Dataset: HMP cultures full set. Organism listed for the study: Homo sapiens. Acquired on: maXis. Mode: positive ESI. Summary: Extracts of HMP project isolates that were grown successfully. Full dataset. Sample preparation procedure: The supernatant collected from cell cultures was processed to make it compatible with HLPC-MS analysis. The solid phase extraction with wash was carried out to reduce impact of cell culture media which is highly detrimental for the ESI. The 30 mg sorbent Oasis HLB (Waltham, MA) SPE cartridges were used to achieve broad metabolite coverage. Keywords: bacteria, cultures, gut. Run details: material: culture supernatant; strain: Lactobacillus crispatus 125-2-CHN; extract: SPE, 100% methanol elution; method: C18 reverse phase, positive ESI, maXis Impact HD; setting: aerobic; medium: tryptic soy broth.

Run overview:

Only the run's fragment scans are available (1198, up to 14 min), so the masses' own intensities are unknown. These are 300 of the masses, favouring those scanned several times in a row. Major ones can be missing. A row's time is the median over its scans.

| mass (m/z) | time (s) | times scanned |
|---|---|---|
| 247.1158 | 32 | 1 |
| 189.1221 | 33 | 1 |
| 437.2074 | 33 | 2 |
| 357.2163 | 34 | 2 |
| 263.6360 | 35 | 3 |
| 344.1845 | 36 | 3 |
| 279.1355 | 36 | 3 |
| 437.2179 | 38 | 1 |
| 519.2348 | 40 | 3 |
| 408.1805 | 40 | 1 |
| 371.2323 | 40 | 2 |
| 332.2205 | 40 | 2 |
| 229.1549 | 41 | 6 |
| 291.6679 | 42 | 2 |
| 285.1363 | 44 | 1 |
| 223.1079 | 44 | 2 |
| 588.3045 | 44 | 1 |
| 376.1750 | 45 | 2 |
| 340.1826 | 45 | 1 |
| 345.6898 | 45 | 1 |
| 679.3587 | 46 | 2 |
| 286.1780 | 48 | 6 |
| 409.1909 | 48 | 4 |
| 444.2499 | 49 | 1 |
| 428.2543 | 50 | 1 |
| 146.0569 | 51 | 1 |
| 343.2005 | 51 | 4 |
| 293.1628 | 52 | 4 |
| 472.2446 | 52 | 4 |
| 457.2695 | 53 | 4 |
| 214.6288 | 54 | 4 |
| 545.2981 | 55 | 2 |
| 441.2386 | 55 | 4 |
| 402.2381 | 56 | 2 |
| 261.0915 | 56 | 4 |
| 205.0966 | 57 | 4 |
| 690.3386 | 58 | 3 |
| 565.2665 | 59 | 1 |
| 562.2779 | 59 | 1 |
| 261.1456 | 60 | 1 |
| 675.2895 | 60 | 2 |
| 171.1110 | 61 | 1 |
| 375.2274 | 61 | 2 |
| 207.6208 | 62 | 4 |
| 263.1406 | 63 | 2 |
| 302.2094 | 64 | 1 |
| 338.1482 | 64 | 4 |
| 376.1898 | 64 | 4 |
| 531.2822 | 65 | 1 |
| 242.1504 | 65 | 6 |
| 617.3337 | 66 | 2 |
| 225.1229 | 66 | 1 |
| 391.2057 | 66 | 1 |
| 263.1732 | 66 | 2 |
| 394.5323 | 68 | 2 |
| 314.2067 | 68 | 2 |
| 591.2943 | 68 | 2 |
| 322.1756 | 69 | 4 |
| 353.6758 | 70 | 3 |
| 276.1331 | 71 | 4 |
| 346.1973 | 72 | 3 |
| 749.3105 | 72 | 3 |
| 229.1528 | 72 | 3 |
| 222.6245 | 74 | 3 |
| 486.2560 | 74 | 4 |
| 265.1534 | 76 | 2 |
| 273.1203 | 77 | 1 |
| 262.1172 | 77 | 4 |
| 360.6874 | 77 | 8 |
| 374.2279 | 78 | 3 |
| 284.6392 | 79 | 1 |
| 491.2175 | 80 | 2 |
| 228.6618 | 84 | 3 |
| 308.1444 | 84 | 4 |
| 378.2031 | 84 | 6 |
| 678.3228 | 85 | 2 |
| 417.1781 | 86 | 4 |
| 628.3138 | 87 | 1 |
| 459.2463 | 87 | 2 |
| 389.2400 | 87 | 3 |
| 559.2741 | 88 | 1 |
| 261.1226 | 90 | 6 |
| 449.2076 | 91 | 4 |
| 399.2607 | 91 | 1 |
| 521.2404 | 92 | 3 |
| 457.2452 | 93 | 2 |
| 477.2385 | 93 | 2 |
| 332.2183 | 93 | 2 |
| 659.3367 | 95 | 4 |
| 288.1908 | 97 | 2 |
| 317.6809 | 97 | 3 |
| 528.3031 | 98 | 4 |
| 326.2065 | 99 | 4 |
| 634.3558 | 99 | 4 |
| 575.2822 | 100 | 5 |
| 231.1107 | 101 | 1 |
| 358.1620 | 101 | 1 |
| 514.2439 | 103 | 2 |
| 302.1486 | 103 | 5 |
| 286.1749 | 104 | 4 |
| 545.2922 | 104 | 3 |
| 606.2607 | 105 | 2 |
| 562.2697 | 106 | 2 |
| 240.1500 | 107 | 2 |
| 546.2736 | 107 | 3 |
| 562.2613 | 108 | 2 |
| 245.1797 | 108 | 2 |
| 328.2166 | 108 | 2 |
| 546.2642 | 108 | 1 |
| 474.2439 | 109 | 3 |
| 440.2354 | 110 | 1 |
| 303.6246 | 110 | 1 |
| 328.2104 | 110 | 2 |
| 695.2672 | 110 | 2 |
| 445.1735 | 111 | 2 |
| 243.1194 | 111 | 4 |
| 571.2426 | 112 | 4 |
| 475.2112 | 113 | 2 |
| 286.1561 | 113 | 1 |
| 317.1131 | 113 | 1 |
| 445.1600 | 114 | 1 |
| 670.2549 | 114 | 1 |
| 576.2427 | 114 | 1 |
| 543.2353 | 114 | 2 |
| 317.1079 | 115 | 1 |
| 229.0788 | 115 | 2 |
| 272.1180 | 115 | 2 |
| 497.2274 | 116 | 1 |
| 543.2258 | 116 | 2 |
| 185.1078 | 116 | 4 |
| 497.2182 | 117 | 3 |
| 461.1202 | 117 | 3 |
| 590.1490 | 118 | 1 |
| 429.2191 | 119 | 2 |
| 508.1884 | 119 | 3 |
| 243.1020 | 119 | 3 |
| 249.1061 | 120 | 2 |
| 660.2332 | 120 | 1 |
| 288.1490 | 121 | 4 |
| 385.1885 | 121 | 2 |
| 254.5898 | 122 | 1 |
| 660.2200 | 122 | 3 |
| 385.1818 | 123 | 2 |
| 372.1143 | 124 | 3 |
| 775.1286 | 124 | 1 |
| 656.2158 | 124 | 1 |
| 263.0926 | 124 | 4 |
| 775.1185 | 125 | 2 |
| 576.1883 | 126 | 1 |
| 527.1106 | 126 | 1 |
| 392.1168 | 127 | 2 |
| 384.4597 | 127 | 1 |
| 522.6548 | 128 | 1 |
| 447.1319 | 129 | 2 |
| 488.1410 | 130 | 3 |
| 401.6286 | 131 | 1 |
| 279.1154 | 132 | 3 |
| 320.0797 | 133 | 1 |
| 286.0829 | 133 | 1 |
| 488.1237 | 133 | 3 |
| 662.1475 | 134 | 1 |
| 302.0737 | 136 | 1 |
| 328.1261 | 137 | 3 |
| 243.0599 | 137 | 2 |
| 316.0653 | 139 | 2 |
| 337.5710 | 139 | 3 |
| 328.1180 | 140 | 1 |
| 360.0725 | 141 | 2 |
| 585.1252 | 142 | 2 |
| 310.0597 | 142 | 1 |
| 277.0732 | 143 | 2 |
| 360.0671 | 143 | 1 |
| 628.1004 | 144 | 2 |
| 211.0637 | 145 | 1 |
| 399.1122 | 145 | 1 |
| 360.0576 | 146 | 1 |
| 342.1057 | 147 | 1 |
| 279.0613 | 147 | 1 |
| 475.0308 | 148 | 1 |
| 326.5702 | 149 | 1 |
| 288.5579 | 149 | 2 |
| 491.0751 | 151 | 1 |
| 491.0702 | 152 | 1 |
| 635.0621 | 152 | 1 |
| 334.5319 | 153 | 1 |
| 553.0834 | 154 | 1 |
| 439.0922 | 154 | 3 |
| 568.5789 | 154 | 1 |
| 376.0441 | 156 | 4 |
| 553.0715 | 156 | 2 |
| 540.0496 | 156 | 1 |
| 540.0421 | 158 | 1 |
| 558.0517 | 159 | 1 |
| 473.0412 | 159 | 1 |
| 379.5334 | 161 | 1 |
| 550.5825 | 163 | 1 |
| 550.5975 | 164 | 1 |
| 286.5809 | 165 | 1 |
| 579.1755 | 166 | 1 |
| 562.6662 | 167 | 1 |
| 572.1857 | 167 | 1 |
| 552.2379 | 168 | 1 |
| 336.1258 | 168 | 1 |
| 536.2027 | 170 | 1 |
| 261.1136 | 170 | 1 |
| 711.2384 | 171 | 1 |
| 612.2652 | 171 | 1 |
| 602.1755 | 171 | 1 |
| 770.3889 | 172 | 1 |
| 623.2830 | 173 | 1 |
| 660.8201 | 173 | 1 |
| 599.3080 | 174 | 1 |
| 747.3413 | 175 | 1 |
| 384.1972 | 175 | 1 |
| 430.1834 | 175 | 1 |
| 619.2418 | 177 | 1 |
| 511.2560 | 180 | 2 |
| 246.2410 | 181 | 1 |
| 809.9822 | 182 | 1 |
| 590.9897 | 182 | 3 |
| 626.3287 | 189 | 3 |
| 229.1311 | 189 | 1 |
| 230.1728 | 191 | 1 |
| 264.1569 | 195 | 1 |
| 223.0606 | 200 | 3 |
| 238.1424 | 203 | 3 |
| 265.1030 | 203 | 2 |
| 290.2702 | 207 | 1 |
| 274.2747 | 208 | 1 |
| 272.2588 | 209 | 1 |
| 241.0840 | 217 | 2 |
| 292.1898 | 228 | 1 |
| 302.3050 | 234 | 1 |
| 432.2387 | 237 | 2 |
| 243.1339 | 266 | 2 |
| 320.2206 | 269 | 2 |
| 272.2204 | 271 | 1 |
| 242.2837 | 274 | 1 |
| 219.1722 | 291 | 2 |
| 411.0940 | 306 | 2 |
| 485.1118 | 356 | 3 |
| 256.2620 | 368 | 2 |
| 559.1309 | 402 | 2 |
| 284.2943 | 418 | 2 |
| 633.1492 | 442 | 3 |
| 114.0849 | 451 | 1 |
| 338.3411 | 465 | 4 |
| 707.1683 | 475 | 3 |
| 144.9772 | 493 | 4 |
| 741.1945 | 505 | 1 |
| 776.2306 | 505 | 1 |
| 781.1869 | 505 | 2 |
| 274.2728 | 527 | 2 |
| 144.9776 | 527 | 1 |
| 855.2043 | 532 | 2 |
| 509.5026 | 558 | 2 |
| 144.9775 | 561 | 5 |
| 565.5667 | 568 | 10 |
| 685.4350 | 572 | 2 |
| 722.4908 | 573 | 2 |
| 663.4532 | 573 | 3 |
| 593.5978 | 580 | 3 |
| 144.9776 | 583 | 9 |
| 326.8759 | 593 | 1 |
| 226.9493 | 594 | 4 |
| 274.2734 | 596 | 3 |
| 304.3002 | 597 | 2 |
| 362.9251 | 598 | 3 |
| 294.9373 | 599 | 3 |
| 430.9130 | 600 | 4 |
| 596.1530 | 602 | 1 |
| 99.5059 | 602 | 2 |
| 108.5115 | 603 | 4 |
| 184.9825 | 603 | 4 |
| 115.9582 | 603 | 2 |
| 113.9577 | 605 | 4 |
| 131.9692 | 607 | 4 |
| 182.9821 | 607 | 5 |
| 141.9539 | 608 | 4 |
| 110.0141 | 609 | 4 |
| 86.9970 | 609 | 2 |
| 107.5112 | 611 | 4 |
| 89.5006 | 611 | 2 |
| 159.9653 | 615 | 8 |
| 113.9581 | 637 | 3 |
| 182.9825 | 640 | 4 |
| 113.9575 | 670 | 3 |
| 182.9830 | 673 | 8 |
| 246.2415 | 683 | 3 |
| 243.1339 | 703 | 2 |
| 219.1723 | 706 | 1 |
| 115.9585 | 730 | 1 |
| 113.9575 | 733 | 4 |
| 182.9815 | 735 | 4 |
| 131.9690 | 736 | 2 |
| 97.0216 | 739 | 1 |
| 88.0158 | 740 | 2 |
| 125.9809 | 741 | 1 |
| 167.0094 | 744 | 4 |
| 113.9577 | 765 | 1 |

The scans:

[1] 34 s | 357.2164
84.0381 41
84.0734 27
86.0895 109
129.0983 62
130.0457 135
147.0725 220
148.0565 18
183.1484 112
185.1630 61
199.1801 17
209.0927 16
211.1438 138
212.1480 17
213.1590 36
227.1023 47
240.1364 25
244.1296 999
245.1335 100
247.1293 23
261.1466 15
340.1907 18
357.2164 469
[M+H]+ of C16H28N4O5; a weak lead is Ile-Pro-Gln, CCC(C)C(N)C(=O)N1CCCC1C(=O)NC(CCC(N)=O)C(=O)O or something close to it.
Peak formulas, by exact mass:
183.1484: C10H19N2O+
185.1630: C10H21N2O+
211.1438: C11H19N2O2+
227.1023: C10H15N2O4+
244.1296: C10H18N3O4+
357.2164: C16H29N4O5+ precursor
Ranked candidates for C16H28N4O5 [M+H]+:
Ile-Pro-Gln, CCC(C)C(N)C(=O)N1CCCC1C(=O)NC(CCC(N)=O)C(=O)O (0.26)
Leu-Pro-Gln, CC(C)CC(N)C(=O)N1CCCC1C(=O)NC(CCC(N)=O)C(=O)O (0.15)
something else (0.59)

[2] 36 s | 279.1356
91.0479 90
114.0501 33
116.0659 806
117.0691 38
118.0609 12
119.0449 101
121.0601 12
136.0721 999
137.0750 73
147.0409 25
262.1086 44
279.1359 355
Putatively tyrosyl-proline (C14H18N2O4, [M+H]+): c1cc(CC(N)C(=O)N2CCCC2C(=O)O)ccc1O. Compound class: Organic acids and derivatives / Carboxylic acids and derivatives.
Peak formulas, by exact mass:
119.0449: C3H7N2O3+
121.0601: C3H9N2O3+
262.1086: C14H16NO4+ (loss of NH3)
279.1359: C14H19N2O4+ precursor

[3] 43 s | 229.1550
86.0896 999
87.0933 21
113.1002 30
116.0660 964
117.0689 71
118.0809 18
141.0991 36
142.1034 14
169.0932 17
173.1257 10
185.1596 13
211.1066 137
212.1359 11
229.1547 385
Ion C11H21N2O3+, likely [M+H]+ of C11H20N2O3; structure open. Some main peaks are unassigned, so the spectrum may be mixed.

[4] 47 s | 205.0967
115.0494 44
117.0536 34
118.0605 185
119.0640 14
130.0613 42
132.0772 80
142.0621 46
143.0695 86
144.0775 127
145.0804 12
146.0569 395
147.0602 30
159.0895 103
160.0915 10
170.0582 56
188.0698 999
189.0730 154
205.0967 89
[M+H]+ of Tryptophan (C11H12N2O2); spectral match. NC(Cc1c[nH]c2ccccc12)C(=O)O The spectrum does not separate it from O=C(O)CNCc1c[nH]c2ccccc12. Belongs to Organoheterocyclic compounds > Indoles and derivatives.
Peak formulas, by exact mass:
115.0494: C4H7N2O2+ (loss of C7H6)
170.0582: C11H8NO+ (loss of H2O + NH3)
188.0698: C11H10NO2+ (loss of NH3)
205.0967: C11H13N2O2+ precursor

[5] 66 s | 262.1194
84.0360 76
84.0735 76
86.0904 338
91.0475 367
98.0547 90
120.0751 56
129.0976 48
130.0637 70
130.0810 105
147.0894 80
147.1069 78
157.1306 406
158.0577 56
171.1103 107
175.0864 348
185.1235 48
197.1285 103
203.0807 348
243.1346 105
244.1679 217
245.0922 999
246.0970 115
Ion C13H16N3O3+, likely [M+H]+ of C13H15N3O3; structure open. Some main peaks are unassigned, so the spectrum may be mixed.

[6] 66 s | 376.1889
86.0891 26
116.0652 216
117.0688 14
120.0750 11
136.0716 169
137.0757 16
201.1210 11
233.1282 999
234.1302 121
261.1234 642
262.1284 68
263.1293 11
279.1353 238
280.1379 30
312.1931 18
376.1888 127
[M+H]+ of C19H25N3O5; probably Pro-Tyr-Pro, O=C(NC(Cc1ccc(O)cc1)C(=O)N1CCCC1C(=O)O)C1CCCN1 or a near isomer.
Peak formulas, by exact mass:
136.0716: C3H10N3O3+
233.1282: C13H17N2O2+
261.1234: C14H17N2O3+
279.1353: C17H17N3O+•
376.1888: C19H26N3O5+ precursor

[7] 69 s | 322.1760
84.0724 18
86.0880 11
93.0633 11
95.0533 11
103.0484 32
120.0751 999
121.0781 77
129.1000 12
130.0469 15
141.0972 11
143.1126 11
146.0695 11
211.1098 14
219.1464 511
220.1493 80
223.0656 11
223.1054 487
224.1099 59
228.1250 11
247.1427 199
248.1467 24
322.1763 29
Ion C16H24N3O4+, likely [M+H]+ of C16H23N3O4; structure open. This scan alone may not settle the call.
Peak formulas, by exact mass:
223.1054: C11H15N2O3+ (loss of C5H9NO)
247.1427: C14H19N2O2+ (loss of C2H5NO2)
322.1763: C16H24N3O4+ precursor
Ranked candidates for C16H23N3O4 [M+H]+:
Phe-Val-Gly, CC(C)C(NC(=O)C(N)Cc1ccccc1)C(=O)NCC(=O)O (0.26)
Phe-Gly-Val, CC(C)C(NC(=O)CNC(=O)C(N)Cc1ccccc1)C(=O)O (0.06)
Val-Phe-Gly, CC(C)C(N)C(=O)NC(Cc1ccccc1)C(=O)NCC(=O)O (0.04)
something else (0.64)

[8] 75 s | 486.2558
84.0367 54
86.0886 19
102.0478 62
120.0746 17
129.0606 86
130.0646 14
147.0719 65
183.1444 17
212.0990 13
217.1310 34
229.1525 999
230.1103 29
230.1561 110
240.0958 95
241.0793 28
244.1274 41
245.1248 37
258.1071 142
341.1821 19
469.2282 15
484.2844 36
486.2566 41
Ion C21H36N5O8+, likely [M+H]+ of C21H35N5O8; structure open.
Peak formulas, by exact mass:
240.0958: C10H14N3O4+
244.1274: C10H18N3O4+
258.1071: C10H16N3O5+
486.2566: C21H36N5O8+ precursor
Ranked candidates for C21H35N5O8 [M+H]+:
CCC(C)C(NC(=O)C1CCCN1C(=O)C(CCC(N)=O)NC(=O)C(N)CCC(=O)O)C(=O)O (in silico) (0.06)
CC(C)CC(NC(=O)C1CCCN1C(=O)C(CCC(N)=O)NC(=O)C(N)CCC(=O)O)C(=O)O (in silico) (0.05)
something else (0.89)

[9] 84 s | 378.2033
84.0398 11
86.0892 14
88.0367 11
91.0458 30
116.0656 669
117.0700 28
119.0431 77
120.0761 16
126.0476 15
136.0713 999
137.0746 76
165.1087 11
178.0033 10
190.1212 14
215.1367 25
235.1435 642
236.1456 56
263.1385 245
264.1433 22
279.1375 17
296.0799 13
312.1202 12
Ion C19H28N3O5+, likely [M+H]+ of C19H27N3O5; structure open.
Peak formulas, by exact mass:
136.0713: C3H10N3O3+
235.1435: C13H19N2O2+
263.1385: C14H19N2O3+
Ranked candidates for C19H27N3O5 [M+H]+:
Tyr-Val-Pro, CC(C)C(NC(=O)C(N)Cc1ccc(O)cc1)C(=O)N1CCCC1C(=O)O (0.15)
Val-Tyr-Pro, CC(C)C(N)C(=O)NC(Cc1ccc(O)cc1)C(=O)N1CCCC1C(=O)O (0.07)
something else (0.78)

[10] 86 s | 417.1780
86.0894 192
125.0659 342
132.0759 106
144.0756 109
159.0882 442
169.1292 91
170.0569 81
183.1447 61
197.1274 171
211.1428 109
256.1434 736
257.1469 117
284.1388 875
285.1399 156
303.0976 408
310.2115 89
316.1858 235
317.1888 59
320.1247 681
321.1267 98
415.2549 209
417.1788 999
[M+H]+ of C20H24N4O6; probably O=C(O)CC(NC(=O)C(Cc1c[nH]c2ccccc12)NC(=O)C1CCCN1)C(=O)O or a near isomer.
Peak formulas, by exact mass:
132.0759: C4H10N3O2+
144.0756: C5H10N3O2+
159.0882: C5H11N4O2+
197.1274: C10H17N2O2+
211.1428: C11H19N2O2+
256.1434: C15H18N3O+
284.1388: C16H18N3O2+
303.0976: C15H15N2O5+
417.1788: C20H25N4O6+ precursor

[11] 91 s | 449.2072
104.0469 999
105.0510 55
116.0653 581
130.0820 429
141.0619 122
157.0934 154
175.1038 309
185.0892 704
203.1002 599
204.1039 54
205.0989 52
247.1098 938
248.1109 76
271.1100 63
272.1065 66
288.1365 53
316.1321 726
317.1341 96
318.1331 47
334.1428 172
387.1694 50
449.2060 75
[M+H]+ of C18H32N4O7S; a weak lead is CSCCC(NC(=O)C(NC(=O)C(N)C(C)O)C(C)O)C(=O)N1CCCC1C(=O)O or something close to it. Likely class: Carboxylic acids and derivatives.
Peak formulas, by exact mass:
205.0989: C8H17N2O2S+
247.1098: C10H19N2O3S+
271.1100: C12H19N2O3S+
272.1065: C11H18N3O3S+
288.1365: C12H22N3O3S+
316.1321: C13H22N3O4S+
334.1428: C13H24N3O5S+
387.1694: C16H27N4O5S+ (loss of C2H6O2)
449.2060: C18H33N4O7S+ precursor

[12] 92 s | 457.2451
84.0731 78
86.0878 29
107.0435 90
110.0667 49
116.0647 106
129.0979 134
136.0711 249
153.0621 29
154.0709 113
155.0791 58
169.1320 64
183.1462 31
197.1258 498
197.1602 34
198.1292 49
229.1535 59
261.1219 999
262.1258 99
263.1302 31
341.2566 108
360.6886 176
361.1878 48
[M+H]+ of C24H32N4O5; a weak lead is Mabetailiamide, CC(C)C1NC(=O)C2CCCN2C(=O)C(Cc2ccc(O)cc2)NC(=O)C2CCCN2C1=O or something close to it. Likely class: Carboxylic acids and derivatives. This scan alone may not settle the call.
Peak formulas, by exact mass:
136.0711: C3H10N3O3+
154.0709: C4H12NO5+
169.1320: C9H17N2O+
229.1535: C11H21N2O3+
261.1219: C14H17N2O3+
341.2566: C22H33N2O+

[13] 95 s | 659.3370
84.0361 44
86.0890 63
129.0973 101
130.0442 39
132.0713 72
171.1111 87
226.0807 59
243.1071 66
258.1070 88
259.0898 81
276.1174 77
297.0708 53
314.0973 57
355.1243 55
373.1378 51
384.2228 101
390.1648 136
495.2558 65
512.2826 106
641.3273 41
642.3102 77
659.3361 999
Ion C27H47N8O11+, likely [M+H]+ of C27H46N8O11; structure open. Likely class: Polypeptides.
Peak formulas, by exact mass:
226.0807: C9H12N3O4+
373.1378: C16H23NO9+•
390.1648: C19H24N3O6+
641.3273: C27H45N8O10+ (loss of H2O)
642.3102: C27H44N7O11+ (loss of NH3)
659.3361: C27H47N8O11+ precursor

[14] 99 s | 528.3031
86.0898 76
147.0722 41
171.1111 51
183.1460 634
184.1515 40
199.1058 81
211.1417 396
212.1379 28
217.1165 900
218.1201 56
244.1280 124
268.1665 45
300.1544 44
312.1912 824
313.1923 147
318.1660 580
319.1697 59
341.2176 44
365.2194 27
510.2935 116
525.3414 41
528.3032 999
Ion C24H42N5O8+, likely [M+H]+ of C24H41N5O8; structure open.
Peak formulas, by exact mass:
211.1417: C9H17N5O+•
244.1280: C10H18N3O4+
300.1544: C13H22N3O5+
312.1912: C15H26N3O4+
318.1660: C13H24N3O6+
510.2935: C24H40N5O7+ (loss of H2O)
528.3032: C24H42N5O8+ precursor
Ranked candidates for C24H41N5O8 [M+H]+:
CC(C)CC(NC(=O)C1CCCN1)C(=O)NC(C(=O)N1CCCC1C(=O)NC(C(=O)O)C(C)O)C(C)O (in silico) (0.13)
CCC(C)C(NC(=O)C1CCCN1)C(=O)NC(C(=O)N1CCCC1C(=O)NC(C(=O)O)C(C)O)C(C)O (in silico) (0.05)
something else (0.82)

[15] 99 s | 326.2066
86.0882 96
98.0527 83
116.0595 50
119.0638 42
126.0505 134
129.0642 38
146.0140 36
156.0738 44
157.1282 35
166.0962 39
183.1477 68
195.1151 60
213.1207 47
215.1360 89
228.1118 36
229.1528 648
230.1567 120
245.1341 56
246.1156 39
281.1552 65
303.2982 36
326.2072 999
Ion C16H28N3O4+, likely [M+H]+ of C16H27N3O4; structure open.
Peak formulas, by exact mass:
129.0642: C5H9N2O2+
166.0962: C8H12N3O+
183.1477: C10H19N2O+
195.1151: C15H15+
228.1118: C13H14N3O+
229.1528: C11H21N2O3+ (loss of C5H7NO)
326.2072: C16H28N3O4+ precursor
Ranked candidates for C16H27N3O4 [M+H]+:
Pro-Pro-Ile, CCC(C)C(NC(=O)C1CCCN1C(=O)C1CCCN1)C(=O)O (0.10)
CC(C)C(NC(=O)C1CCN(C(=O)C2CCCN2)CC1)C(=O)O (0.07)
Pro-Pro-Leu, CC(C)CC(NC(=O)C1CCCN1C(=O)C1CCCN1)C(=O)O (0.04)
something else (0.79)

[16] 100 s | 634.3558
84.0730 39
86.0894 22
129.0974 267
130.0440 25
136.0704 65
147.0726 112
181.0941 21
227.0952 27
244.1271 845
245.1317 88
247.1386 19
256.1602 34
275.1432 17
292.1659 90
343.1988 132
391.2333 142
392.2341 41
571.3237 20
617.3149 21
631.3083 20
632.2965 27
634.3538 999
Ion C30H48N7O8+, likely [M+H]+ of C30H47N7O8; structure open. Likely class: Carboxylic acids and derivatives.
Peak formulas, by exact mass:
136.0704: C3H10N3O3+
292.1659: C15H22N3O3+
634.3538: C30H48N7O8+ precursor
Ranked candidates for C30H47N7O8 [M+H]+:
CC(C)C(NC(=O)C(CCCCN)NC(=O)C(N)Cc1ccc(O)cc1)C(=O)N1CCCC1C(=O)NC(CCC(N)=O)C(=O)O (in silico) (0.21)
CC(C)C(NC(=O)C(Cc1ccc(O)cc1)NC(=O)C(N)CCCCN)C(=O)N1CCCC1C(=O)NC(CCC(N)=O)C(=O)O (in silico) (0.04)
something else (0.75)

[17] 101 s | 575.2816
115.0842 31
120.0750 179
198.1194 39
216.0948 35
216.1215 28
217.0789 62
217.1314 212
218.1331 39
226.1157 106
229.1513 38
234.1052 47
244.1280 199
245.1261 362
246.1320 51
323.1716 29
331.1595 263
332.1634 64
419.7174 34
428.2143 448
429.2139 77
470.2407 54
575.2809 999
[M+H]+ of C27H38N6O8; probably NC(=O)CCC(NC(=O)C1CCCN1C(=O)C1CCCN1C(=O)C(N)Cc1ccccc1)C(=O)NC(CO)C(=O)O or a near isomer. Likely class: Polypeptides.
Peak formulas, by exact mass:
216.1215: C10H18NO4+
217.0789: C6H11N5O4+•
244.1280: C10H18N3O4+
331.1595: C13H23N4O6+
429.2139: C22H29N4O5+
470.2407: C24H32N5O5+
575.2809: C27H39N6O8+ precursor

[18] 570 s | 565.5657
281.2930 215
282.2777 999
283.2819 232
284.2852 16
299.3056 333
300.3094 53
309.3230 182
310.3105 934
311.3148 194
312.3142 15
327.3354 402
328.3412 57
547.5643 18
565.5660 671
[M+H]+ of C36H72N2O2; probably N-[2-(hexadecanoylamino)ethyl]octadecanamide, CCCCCCCCCCCCCCCCCC(=O)NCCNC(=O)CCCCCCCCCCCCCCC or a near isomer. Likely class: Fatty Acyls.
Peak formulas, by exact mass:
281.2930: C18H37N2+
282.2777: C18H36NO+
299.3056: C18H39N2O+
310.3105: C20H40NO+
327.3354: C20H43N2O+
565.5660: C36H73N2O2+ precursor

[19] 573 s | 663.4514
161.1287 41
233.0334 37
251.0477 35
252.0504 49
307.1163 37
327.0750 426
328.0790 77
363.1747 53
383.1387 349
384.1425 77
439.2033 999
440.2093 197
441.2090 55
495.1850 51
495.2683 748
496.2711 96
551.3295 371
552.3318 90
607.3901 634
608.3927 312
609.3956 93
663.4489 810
Level 3: C42H63O4P | [M+H]+ | Tris(2,4-di-tert-butylphenyl)phosphate or isomer | CC(C)(C)c1ccc(OP(=O)(Oc2ccc(C(C)(C)C)cc2C(C)(C)C)Oc2ccc(C(C)(C)C)cc2C(C)(C)C)c(C(C)(C)C)c1. Class: Organic acids and derivatives / Organic phosphoric acids and derivatives.
Peak formulas, by exact mass:
327.0750: C18H16O4P+
383.1387: C22H24O4P+
439.2033: C26H32O4P+
495.2683: C30H40O4P+
551.3295: C34H48O4P+
607.3901: C38H56O4P+ (loss of C4H8)
663.4489: C42H64O4P+ precursor

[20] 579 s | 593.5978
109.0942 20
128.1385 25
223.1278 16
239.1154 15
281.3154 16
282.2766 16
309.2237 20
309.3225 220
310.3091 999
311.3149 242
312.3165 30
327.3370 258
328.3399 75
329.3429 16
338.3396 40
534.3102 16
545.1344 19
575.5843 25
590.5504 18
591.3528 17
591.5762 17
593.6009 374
[M+H]+ of C38H76N2O2; probably CCCCCCCCCCCCCCCCCC(=O)NCCNC(=O)CCCCCCCCCCCCCCCCC or a near isomer. Likely class: Fatty Acyls.
Peak formulas, by exact mass:
310.3091: C20H40NO+
327.3370: C20H43N2O+
338.3396: C22H44NO+
593.6009: C38H77N2O2+ precursor

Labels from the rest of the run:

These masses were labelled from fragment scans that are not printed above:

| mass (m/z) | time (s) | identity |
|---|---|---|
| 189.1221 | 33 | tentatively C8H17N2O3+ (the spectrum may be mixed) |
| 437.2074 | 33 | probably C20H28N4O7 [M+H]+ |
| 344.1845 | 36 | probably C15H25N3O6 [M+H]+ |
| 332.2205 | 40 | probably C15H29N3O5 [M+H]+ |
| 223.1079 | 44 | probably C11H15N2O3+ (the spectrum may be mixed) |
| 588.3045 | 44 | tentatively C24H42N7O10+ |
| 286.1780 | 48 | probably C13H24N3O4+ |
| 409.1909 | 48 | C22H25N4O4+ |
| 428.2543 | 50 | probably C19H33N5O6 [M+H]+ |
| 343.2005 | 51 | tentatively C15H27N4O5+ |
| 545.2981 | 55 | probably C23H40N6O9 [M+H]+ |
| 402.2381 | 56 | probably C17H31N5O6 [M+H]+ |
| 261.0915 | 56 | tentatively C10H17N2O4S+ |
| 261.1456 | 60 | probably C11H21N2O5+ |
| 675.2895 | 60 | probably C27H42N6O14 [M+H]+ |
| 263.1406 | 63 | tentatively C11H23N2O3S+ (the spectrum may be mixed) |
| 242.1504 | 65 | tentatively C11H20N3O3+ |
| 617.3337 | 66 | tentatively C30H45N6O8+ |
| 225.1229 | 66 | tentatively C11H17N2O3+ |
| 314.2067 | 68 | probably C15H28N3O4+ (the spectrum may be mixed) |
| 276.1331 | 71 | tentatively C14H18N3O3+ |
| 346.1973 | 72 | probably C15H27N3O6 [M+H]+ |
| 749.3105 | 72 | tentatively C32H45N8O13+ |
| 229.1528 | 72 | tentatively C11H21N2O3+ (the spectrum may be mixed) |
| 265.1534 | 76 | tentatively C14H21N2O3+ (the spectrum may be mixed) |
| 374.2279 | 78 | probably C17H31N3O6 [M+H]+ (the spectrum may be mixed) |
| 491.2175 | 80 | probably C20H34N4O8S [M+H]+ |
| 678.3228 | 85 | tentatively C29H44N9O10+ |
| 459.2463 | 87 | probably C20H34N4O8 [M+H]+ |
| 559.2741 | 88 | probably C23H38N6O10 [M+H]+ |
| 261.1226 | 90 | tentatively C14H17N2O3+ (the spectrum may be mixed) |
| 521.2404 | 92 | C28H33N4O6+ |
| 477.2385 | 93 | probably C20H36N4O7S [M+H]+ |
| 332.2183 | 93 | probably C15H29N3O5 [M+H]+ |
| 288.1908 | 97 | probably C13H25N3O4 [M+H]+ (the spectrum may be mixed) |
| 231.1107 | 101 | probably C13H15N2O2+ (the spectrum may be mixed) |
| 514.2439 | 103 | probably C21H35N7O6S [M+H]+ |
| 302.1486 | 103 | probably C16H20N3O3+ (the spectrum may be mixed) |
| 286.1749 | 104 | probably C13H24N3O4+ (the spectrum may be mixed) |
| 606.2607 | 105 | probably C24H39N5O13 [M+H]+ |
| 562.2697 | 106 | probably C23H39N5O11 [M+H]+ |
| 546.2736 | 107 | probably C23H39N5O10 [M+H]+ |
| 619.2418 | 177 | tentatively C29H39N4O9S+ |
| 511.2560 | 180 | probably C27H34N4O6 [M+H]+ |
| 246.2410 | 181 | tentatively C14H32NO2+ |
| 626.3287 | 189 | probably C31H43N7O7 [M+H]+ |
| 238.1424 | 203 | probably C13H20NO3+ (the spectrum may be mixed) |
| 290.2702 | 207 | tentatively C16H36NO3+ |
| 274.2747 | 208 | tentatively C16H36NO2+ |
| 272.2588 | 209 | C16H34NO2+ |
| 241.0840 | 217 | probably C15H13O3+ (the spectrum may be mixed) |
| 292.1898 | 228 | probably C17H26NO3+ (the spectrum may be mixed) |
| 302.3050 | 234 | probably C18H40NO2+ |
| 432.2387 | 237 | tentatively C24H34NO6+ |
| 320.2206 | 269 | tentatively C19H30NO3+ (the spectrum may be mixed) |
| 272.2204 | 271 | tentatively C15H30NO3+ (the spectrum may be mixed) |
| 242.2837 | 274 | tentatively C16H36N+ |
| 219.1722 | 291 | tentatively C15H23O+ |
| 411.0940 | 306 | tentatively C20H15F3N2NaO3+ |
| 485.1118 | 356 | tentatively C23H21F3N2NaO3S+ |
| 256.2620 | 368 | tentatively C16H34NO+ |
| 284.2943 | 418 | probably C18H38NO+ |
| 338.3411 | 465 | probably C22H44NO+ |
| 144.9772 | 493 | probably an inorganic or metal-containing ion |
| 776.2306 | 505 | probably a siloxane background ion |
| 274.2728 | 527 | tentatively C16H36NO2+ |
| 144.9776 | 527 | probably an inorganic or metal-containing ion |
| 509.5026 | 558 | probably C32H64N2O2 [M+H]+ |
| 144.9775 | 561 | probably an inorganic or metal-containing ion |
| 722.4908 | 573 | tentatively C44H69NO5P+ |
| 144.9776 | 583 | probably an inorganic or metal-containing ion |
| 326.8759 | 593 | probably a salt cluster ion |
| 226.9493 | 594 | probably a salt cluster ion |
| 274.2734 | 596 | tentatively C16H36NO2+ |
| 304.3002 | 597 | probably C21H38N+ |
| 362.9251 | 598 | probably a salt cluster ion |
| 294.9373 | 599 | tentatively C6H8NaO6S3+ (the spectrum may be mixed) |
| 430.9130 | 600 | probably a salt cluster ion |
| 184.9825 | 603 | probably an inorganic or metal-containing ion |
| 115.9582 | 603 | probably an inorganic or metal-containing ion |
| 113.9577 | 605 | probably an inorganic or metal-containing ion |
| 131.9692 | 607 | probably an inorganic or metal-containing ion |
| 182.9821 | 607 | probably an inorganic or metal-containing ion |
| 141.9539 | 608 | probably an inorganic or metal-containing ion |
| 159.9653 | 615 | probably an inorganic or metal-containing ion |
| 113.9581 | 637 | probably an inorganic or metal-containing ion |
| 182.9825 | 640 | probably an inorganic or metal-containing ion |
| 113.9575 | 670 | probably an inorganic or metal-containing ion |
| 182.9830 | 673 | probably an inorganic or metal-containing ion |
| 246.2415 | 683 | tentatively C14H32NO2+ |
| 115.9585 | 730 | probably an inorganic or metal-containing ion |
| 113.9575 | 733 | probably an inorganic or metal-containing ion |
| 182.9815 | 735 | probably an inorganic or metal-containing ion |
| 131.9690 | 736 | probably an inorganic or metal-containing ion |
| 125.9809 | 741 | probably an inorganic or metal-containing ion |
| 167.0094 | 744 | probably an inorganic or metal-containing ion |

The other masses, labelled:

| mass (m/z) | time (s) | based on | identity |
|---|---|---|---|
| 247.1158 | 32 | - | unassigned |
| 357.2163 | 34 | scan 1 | tentatively Ile-Pro-Gln or an isomer, C16H28N4O5 [M+H]+ |
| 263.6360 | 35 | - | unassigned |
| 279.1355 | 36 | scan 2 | putatively tyrosyl-proline, C14H18N2O4 [M+H]+ |
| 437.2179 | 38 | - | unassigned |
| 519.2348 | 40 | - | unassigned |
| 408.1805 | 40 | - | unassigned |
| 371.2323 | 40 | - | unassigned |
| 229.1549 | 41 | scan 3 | probably C11H20N2O3 [M+H]+ (the spectrum may be mixed) |
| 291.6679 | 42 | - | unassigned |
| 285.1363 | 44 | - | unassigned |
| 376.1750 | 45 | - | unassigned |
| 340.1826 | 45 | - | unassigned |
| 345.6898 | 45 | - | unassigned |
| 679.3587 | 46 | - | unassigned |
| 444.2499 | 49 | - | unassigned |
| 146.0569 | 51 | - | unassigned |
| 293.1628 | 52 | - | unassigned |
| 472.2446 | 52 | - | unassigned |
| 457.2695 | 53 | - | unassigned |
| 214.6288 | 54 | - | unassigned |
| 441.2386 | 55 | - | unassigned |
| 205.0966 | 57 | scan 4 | putatively Tryptophan or an isomer, C11H12N2O2 [M+H]+ |
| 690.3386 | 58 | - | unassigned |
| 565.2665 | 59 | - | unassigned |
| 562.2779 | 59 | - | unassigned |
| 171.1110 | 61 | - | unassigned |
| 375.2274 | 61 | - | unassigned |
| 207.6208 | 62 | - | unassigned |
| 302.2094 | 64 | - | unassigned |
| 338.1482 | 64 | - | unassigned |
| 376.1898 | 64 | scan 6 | likely Pro-Tyr-Pro or an isomer, C19H25N3O5 [M+H]+ |
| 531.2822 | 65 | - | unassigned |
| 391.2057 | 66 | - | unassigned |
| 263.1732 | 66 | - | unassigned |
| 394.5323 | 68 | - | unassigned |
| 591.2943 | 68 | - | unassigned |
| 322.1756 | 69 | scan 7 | probably C16H23N3O4 [M+H]+ |
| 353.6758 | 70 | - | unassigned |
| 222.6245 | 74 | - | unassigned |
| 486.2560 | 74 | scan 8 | probably C21H35N5O8 [M+H]+ |
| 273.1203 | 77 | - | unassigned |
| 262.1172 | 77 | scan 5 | probably C13H15N3O3 [M+H]+ (the spectrum may be mixed) |
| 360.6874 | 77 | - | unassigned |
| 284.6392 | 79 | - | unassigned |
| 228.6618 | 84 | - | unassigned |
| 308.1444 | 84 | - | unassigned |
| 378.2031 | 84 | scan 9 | probably C19H27N3O5 [M+H]+ |
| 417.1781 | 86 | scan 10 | likely O=C(O)CC(NC(=O)C(Cc1c[nH]c2ccccc12)NC(=O)C1CCCN1)C(=O)O or an isomer, C20H24N4O6 [M+H]+ |
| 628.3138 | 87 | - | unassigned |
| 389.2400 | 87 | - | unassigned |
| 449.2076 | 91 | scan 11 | tentatively CSCCC(NC(=O)C(NC(=O)C(N)C(C)O)C(C)O)C(=O)N1CCCC1C(=O)O or an isomer, C18H32N4O7S [M+H]+ |
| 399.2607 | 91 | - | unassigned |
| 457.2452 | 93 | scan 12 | tentatively Mabetailiamide or an isomer, C24H32N4O5 [M+H]+ |
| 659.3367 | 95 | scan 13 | probably C27H46N8O11 [M+H]+ |
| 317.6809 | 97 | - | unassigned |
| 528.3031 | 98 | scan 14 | probably C24H41N5O8 [M+H]+ |
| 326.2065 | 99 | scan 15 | probably C16H27N3O4 [M+H]+ |
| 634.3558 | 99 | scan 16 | probably C30H47N7O8 [M+H]+ |
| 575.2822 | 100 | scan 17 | likely NC(=O)CCC(NC(=O)C1CCCN1C(=O)C1CCCN1C(=O)C(N)Cc1ccccc1)C(=O)NC(CO)C(=O)O or an isomer, C27H38N6O8 [M+H]+ |
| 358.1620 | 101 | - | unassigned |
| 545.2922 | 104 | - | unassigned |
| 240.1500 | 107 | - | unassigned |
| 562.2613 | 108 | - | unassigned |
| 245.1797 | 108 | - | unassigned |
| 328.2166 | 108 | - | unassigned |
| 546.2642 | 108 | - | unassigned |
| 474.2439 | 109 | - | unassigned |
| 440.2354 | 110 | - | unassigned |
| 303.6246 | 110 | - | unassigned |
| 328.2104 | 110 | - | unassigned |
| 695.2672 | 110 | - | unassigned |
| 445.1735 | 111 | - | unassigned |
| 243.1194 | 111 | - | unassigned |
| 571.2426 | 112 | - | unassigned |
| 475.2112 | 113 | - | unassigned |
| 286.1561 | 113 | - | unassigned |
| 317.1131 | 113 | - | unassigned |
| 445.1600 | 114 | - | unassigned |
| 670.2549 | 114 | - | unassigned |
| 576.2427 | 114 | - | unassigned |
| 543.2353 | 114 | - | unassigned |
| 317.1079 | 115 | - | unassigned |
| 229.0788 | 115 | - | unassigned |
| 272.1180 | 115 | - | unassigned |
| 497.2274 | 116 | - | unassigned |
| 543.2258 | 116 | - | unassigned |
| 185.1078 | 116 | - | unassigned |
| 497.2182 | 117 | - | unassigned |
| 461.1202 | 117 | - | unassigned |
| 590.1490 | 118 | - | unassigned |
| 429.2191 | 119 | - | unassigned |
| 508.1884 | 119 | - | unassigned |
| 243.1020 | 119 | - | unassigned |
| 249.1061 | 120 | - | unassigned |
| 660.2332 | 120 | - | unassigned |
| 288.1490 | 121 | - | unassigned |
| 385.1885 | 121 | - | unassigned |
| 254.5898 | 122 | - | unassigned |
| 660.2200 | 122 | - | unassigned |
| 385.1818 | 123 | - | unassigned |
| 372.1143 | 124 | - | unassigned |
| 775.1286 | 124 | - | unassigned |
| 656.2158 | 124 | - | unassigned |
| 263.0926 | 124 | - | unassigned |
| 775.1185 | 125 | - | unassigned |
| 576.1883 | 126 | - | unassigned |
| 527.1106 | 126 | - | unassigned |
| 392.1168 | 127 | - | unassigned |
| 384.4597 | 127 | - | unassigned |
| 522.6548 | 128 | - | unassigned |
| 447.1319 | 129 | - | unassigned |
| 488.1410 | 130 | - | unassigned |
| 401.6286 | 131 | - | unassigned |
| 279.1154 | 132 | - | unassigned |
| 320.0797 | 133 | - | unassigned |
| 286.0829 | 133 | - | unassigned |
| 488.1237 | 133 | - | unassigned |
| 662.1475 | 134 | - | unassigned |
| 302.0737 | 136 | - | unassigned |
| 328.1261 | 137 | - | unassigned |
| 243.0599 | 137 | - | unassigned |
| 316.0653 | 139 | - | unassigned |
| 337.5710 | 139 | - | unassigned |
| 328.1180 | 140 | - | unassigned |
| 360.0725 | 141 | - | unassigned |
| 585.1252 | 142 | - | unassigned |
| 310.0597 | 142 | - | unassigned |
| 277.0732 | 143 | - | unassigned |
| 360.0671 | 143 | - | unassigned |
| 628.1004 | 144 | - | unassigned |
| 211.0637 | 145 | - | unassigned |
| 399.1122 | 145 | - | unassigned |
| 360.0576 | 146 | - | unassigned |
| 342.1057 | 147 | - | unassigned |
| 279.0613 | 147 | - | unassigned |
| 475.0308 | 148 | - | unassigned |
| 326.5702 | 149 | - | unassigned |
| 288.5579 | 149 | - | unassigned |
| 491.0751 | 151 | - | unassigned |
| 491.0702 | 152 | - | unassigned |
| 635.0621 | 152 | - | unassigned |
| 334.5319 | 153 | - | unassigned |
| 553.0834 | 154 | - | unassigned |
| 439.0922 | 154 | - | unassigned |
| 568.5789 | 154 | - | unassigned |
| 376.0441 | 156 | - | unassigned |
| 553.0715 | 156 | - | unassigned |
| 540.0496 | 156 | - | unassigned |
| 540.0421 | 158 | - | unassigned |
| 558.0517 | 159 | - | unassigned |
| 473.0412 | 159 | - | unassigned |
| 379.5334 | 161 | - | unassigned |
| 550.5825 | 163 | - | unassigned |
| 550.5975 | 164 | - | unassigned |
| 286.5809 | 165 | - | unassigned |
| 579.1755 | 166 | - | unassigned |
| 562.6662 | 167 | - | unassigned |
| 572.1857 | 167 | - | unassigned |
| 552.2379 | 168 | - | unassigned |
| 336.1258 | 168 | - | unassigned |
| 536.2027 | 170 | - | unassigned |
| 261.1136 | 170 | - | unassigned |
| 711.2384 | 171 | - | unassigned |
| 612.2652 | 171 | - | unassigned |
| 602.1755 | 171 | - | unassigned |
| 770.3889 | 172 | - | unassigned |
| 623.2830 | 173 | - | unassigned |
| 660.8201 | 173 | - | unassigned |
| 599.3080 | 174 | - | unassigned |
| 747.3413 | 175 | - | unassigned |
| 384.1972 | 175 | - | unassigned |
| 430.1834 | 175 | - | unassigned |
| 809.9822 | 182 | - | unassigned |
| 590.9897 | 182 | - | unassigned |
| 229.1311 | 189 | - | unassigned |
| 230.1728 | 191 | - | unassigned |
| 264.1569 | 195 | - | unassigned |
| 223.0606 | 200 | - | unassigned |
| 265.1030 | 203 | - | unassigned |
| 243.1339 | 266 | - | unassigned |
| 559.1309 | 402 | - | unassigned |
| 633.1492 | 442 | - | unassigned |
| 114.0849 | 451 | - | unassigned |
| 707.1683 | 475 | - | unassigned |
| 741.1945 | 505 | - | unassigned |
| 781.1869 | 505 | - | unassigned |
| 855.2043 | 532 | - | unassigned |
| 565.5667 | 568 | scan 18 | likely N-[2-(hexadecanoylamino)ethyl]octadecanamide or an isomer, C36H72N2O2 [M+H]+, usually a lab contaminant |
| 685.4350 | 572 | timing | probably [M+Na]+ of the molecule that gives 663.4532 (tentatively Tris(2,4-di-tert-butylphenyl)phosphate or an isomer), usually a lab contaminant |
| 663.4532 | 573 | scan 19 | tentatively Tris(2,4-di-tert-butylphenyl)phosphate or an isomer, C42H63O4P [M+H]+, usually a lab contaminant |
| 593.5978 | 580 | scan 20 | likely CCCCCCCCCCCCCCCCCC(=O)NCCNC(=O)CCCCCCCCCCCCCCCCC or an isomer, C38H76N2O2 [M+H]+, usually a lab contaminant |
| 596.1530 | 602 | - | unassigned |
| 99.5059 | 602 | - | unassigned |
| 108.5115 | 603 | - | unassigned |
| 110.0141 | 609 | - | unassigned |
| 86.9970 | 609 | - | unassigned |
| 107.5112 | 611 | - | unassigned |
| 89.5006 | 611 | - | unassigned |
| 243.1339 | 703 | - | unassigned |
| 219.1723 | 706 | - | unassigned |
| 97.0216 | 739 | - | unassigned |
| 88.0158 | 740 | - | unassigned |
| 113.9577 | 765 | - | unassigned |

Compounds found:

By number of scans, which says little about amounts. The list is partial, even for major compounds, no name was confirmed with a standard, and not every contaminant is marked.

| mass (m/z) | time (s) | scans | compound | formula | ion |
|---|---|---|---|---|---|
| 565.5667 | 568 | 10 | likely N-[2-(hexadecanoylamino)ethyl]octadecanamide or an isomer, usually a lab contaminant | C36H72N2O2 | [M+H]+ |
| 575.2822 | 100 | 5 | likely NC(=O)CCC(NC(=O)C1CCCN1C(=O)C1CCCN1C(=O)C(N)Cc1ccccc1)C(=O)NC(CO)C(=O)O or an isomer | C27H38N6O8 | [M+H]+ |
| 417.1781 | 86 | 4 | likely O=C(O)CC(NC(=O)C(Cc1c[nH]c2ccccc12)NC(=O)C1CCCN1)C(=O)O or an isomer | C20H24N4O6 | [M+H]+ |
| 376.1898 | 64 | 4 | likely Pro-Tyr-Pro or an isomer | C19H25N3O5 | [M+H]+ |
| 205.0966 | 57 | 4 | putatively Tryptophan or an isomer | C11H12N2O2 | [M+H]+ |
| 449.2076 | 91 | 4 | tentatively CSCCC(NC(=O)C(NC(=O)C(N)C(C)O)C(C)O)C(=O)N1CCCC1C(=O)O or an isomer | C18H32N4O7S | [M+H]+ |
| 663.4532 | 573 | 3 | tentatively Tris(2,4-di-tert-butylphenyl)phosphate or an isomer, usually a lab contaminant | C42H63O4P | [M+H]+ |
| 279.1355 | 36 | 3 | putatively tyrosyl-proline | C14H18N2O4 | [M+H]+ |
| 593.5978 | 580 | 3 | likely CCCCCCCCCCCCCCCCCC(=O)NCCNC(=O)CCCCCCCCCCCCCCCCC or an isomer, usually a lab contaminant | C38H76N2O2 | [M+H]+ |
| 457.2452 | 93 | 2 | tentatively Mabetailiamide or an isomer | C24H32N4O5 | [M+H]+ |
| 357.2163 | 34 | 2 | tentatively Ile-Pro-Gln or an isomer | C16H28N4O5 | [M+H]+ |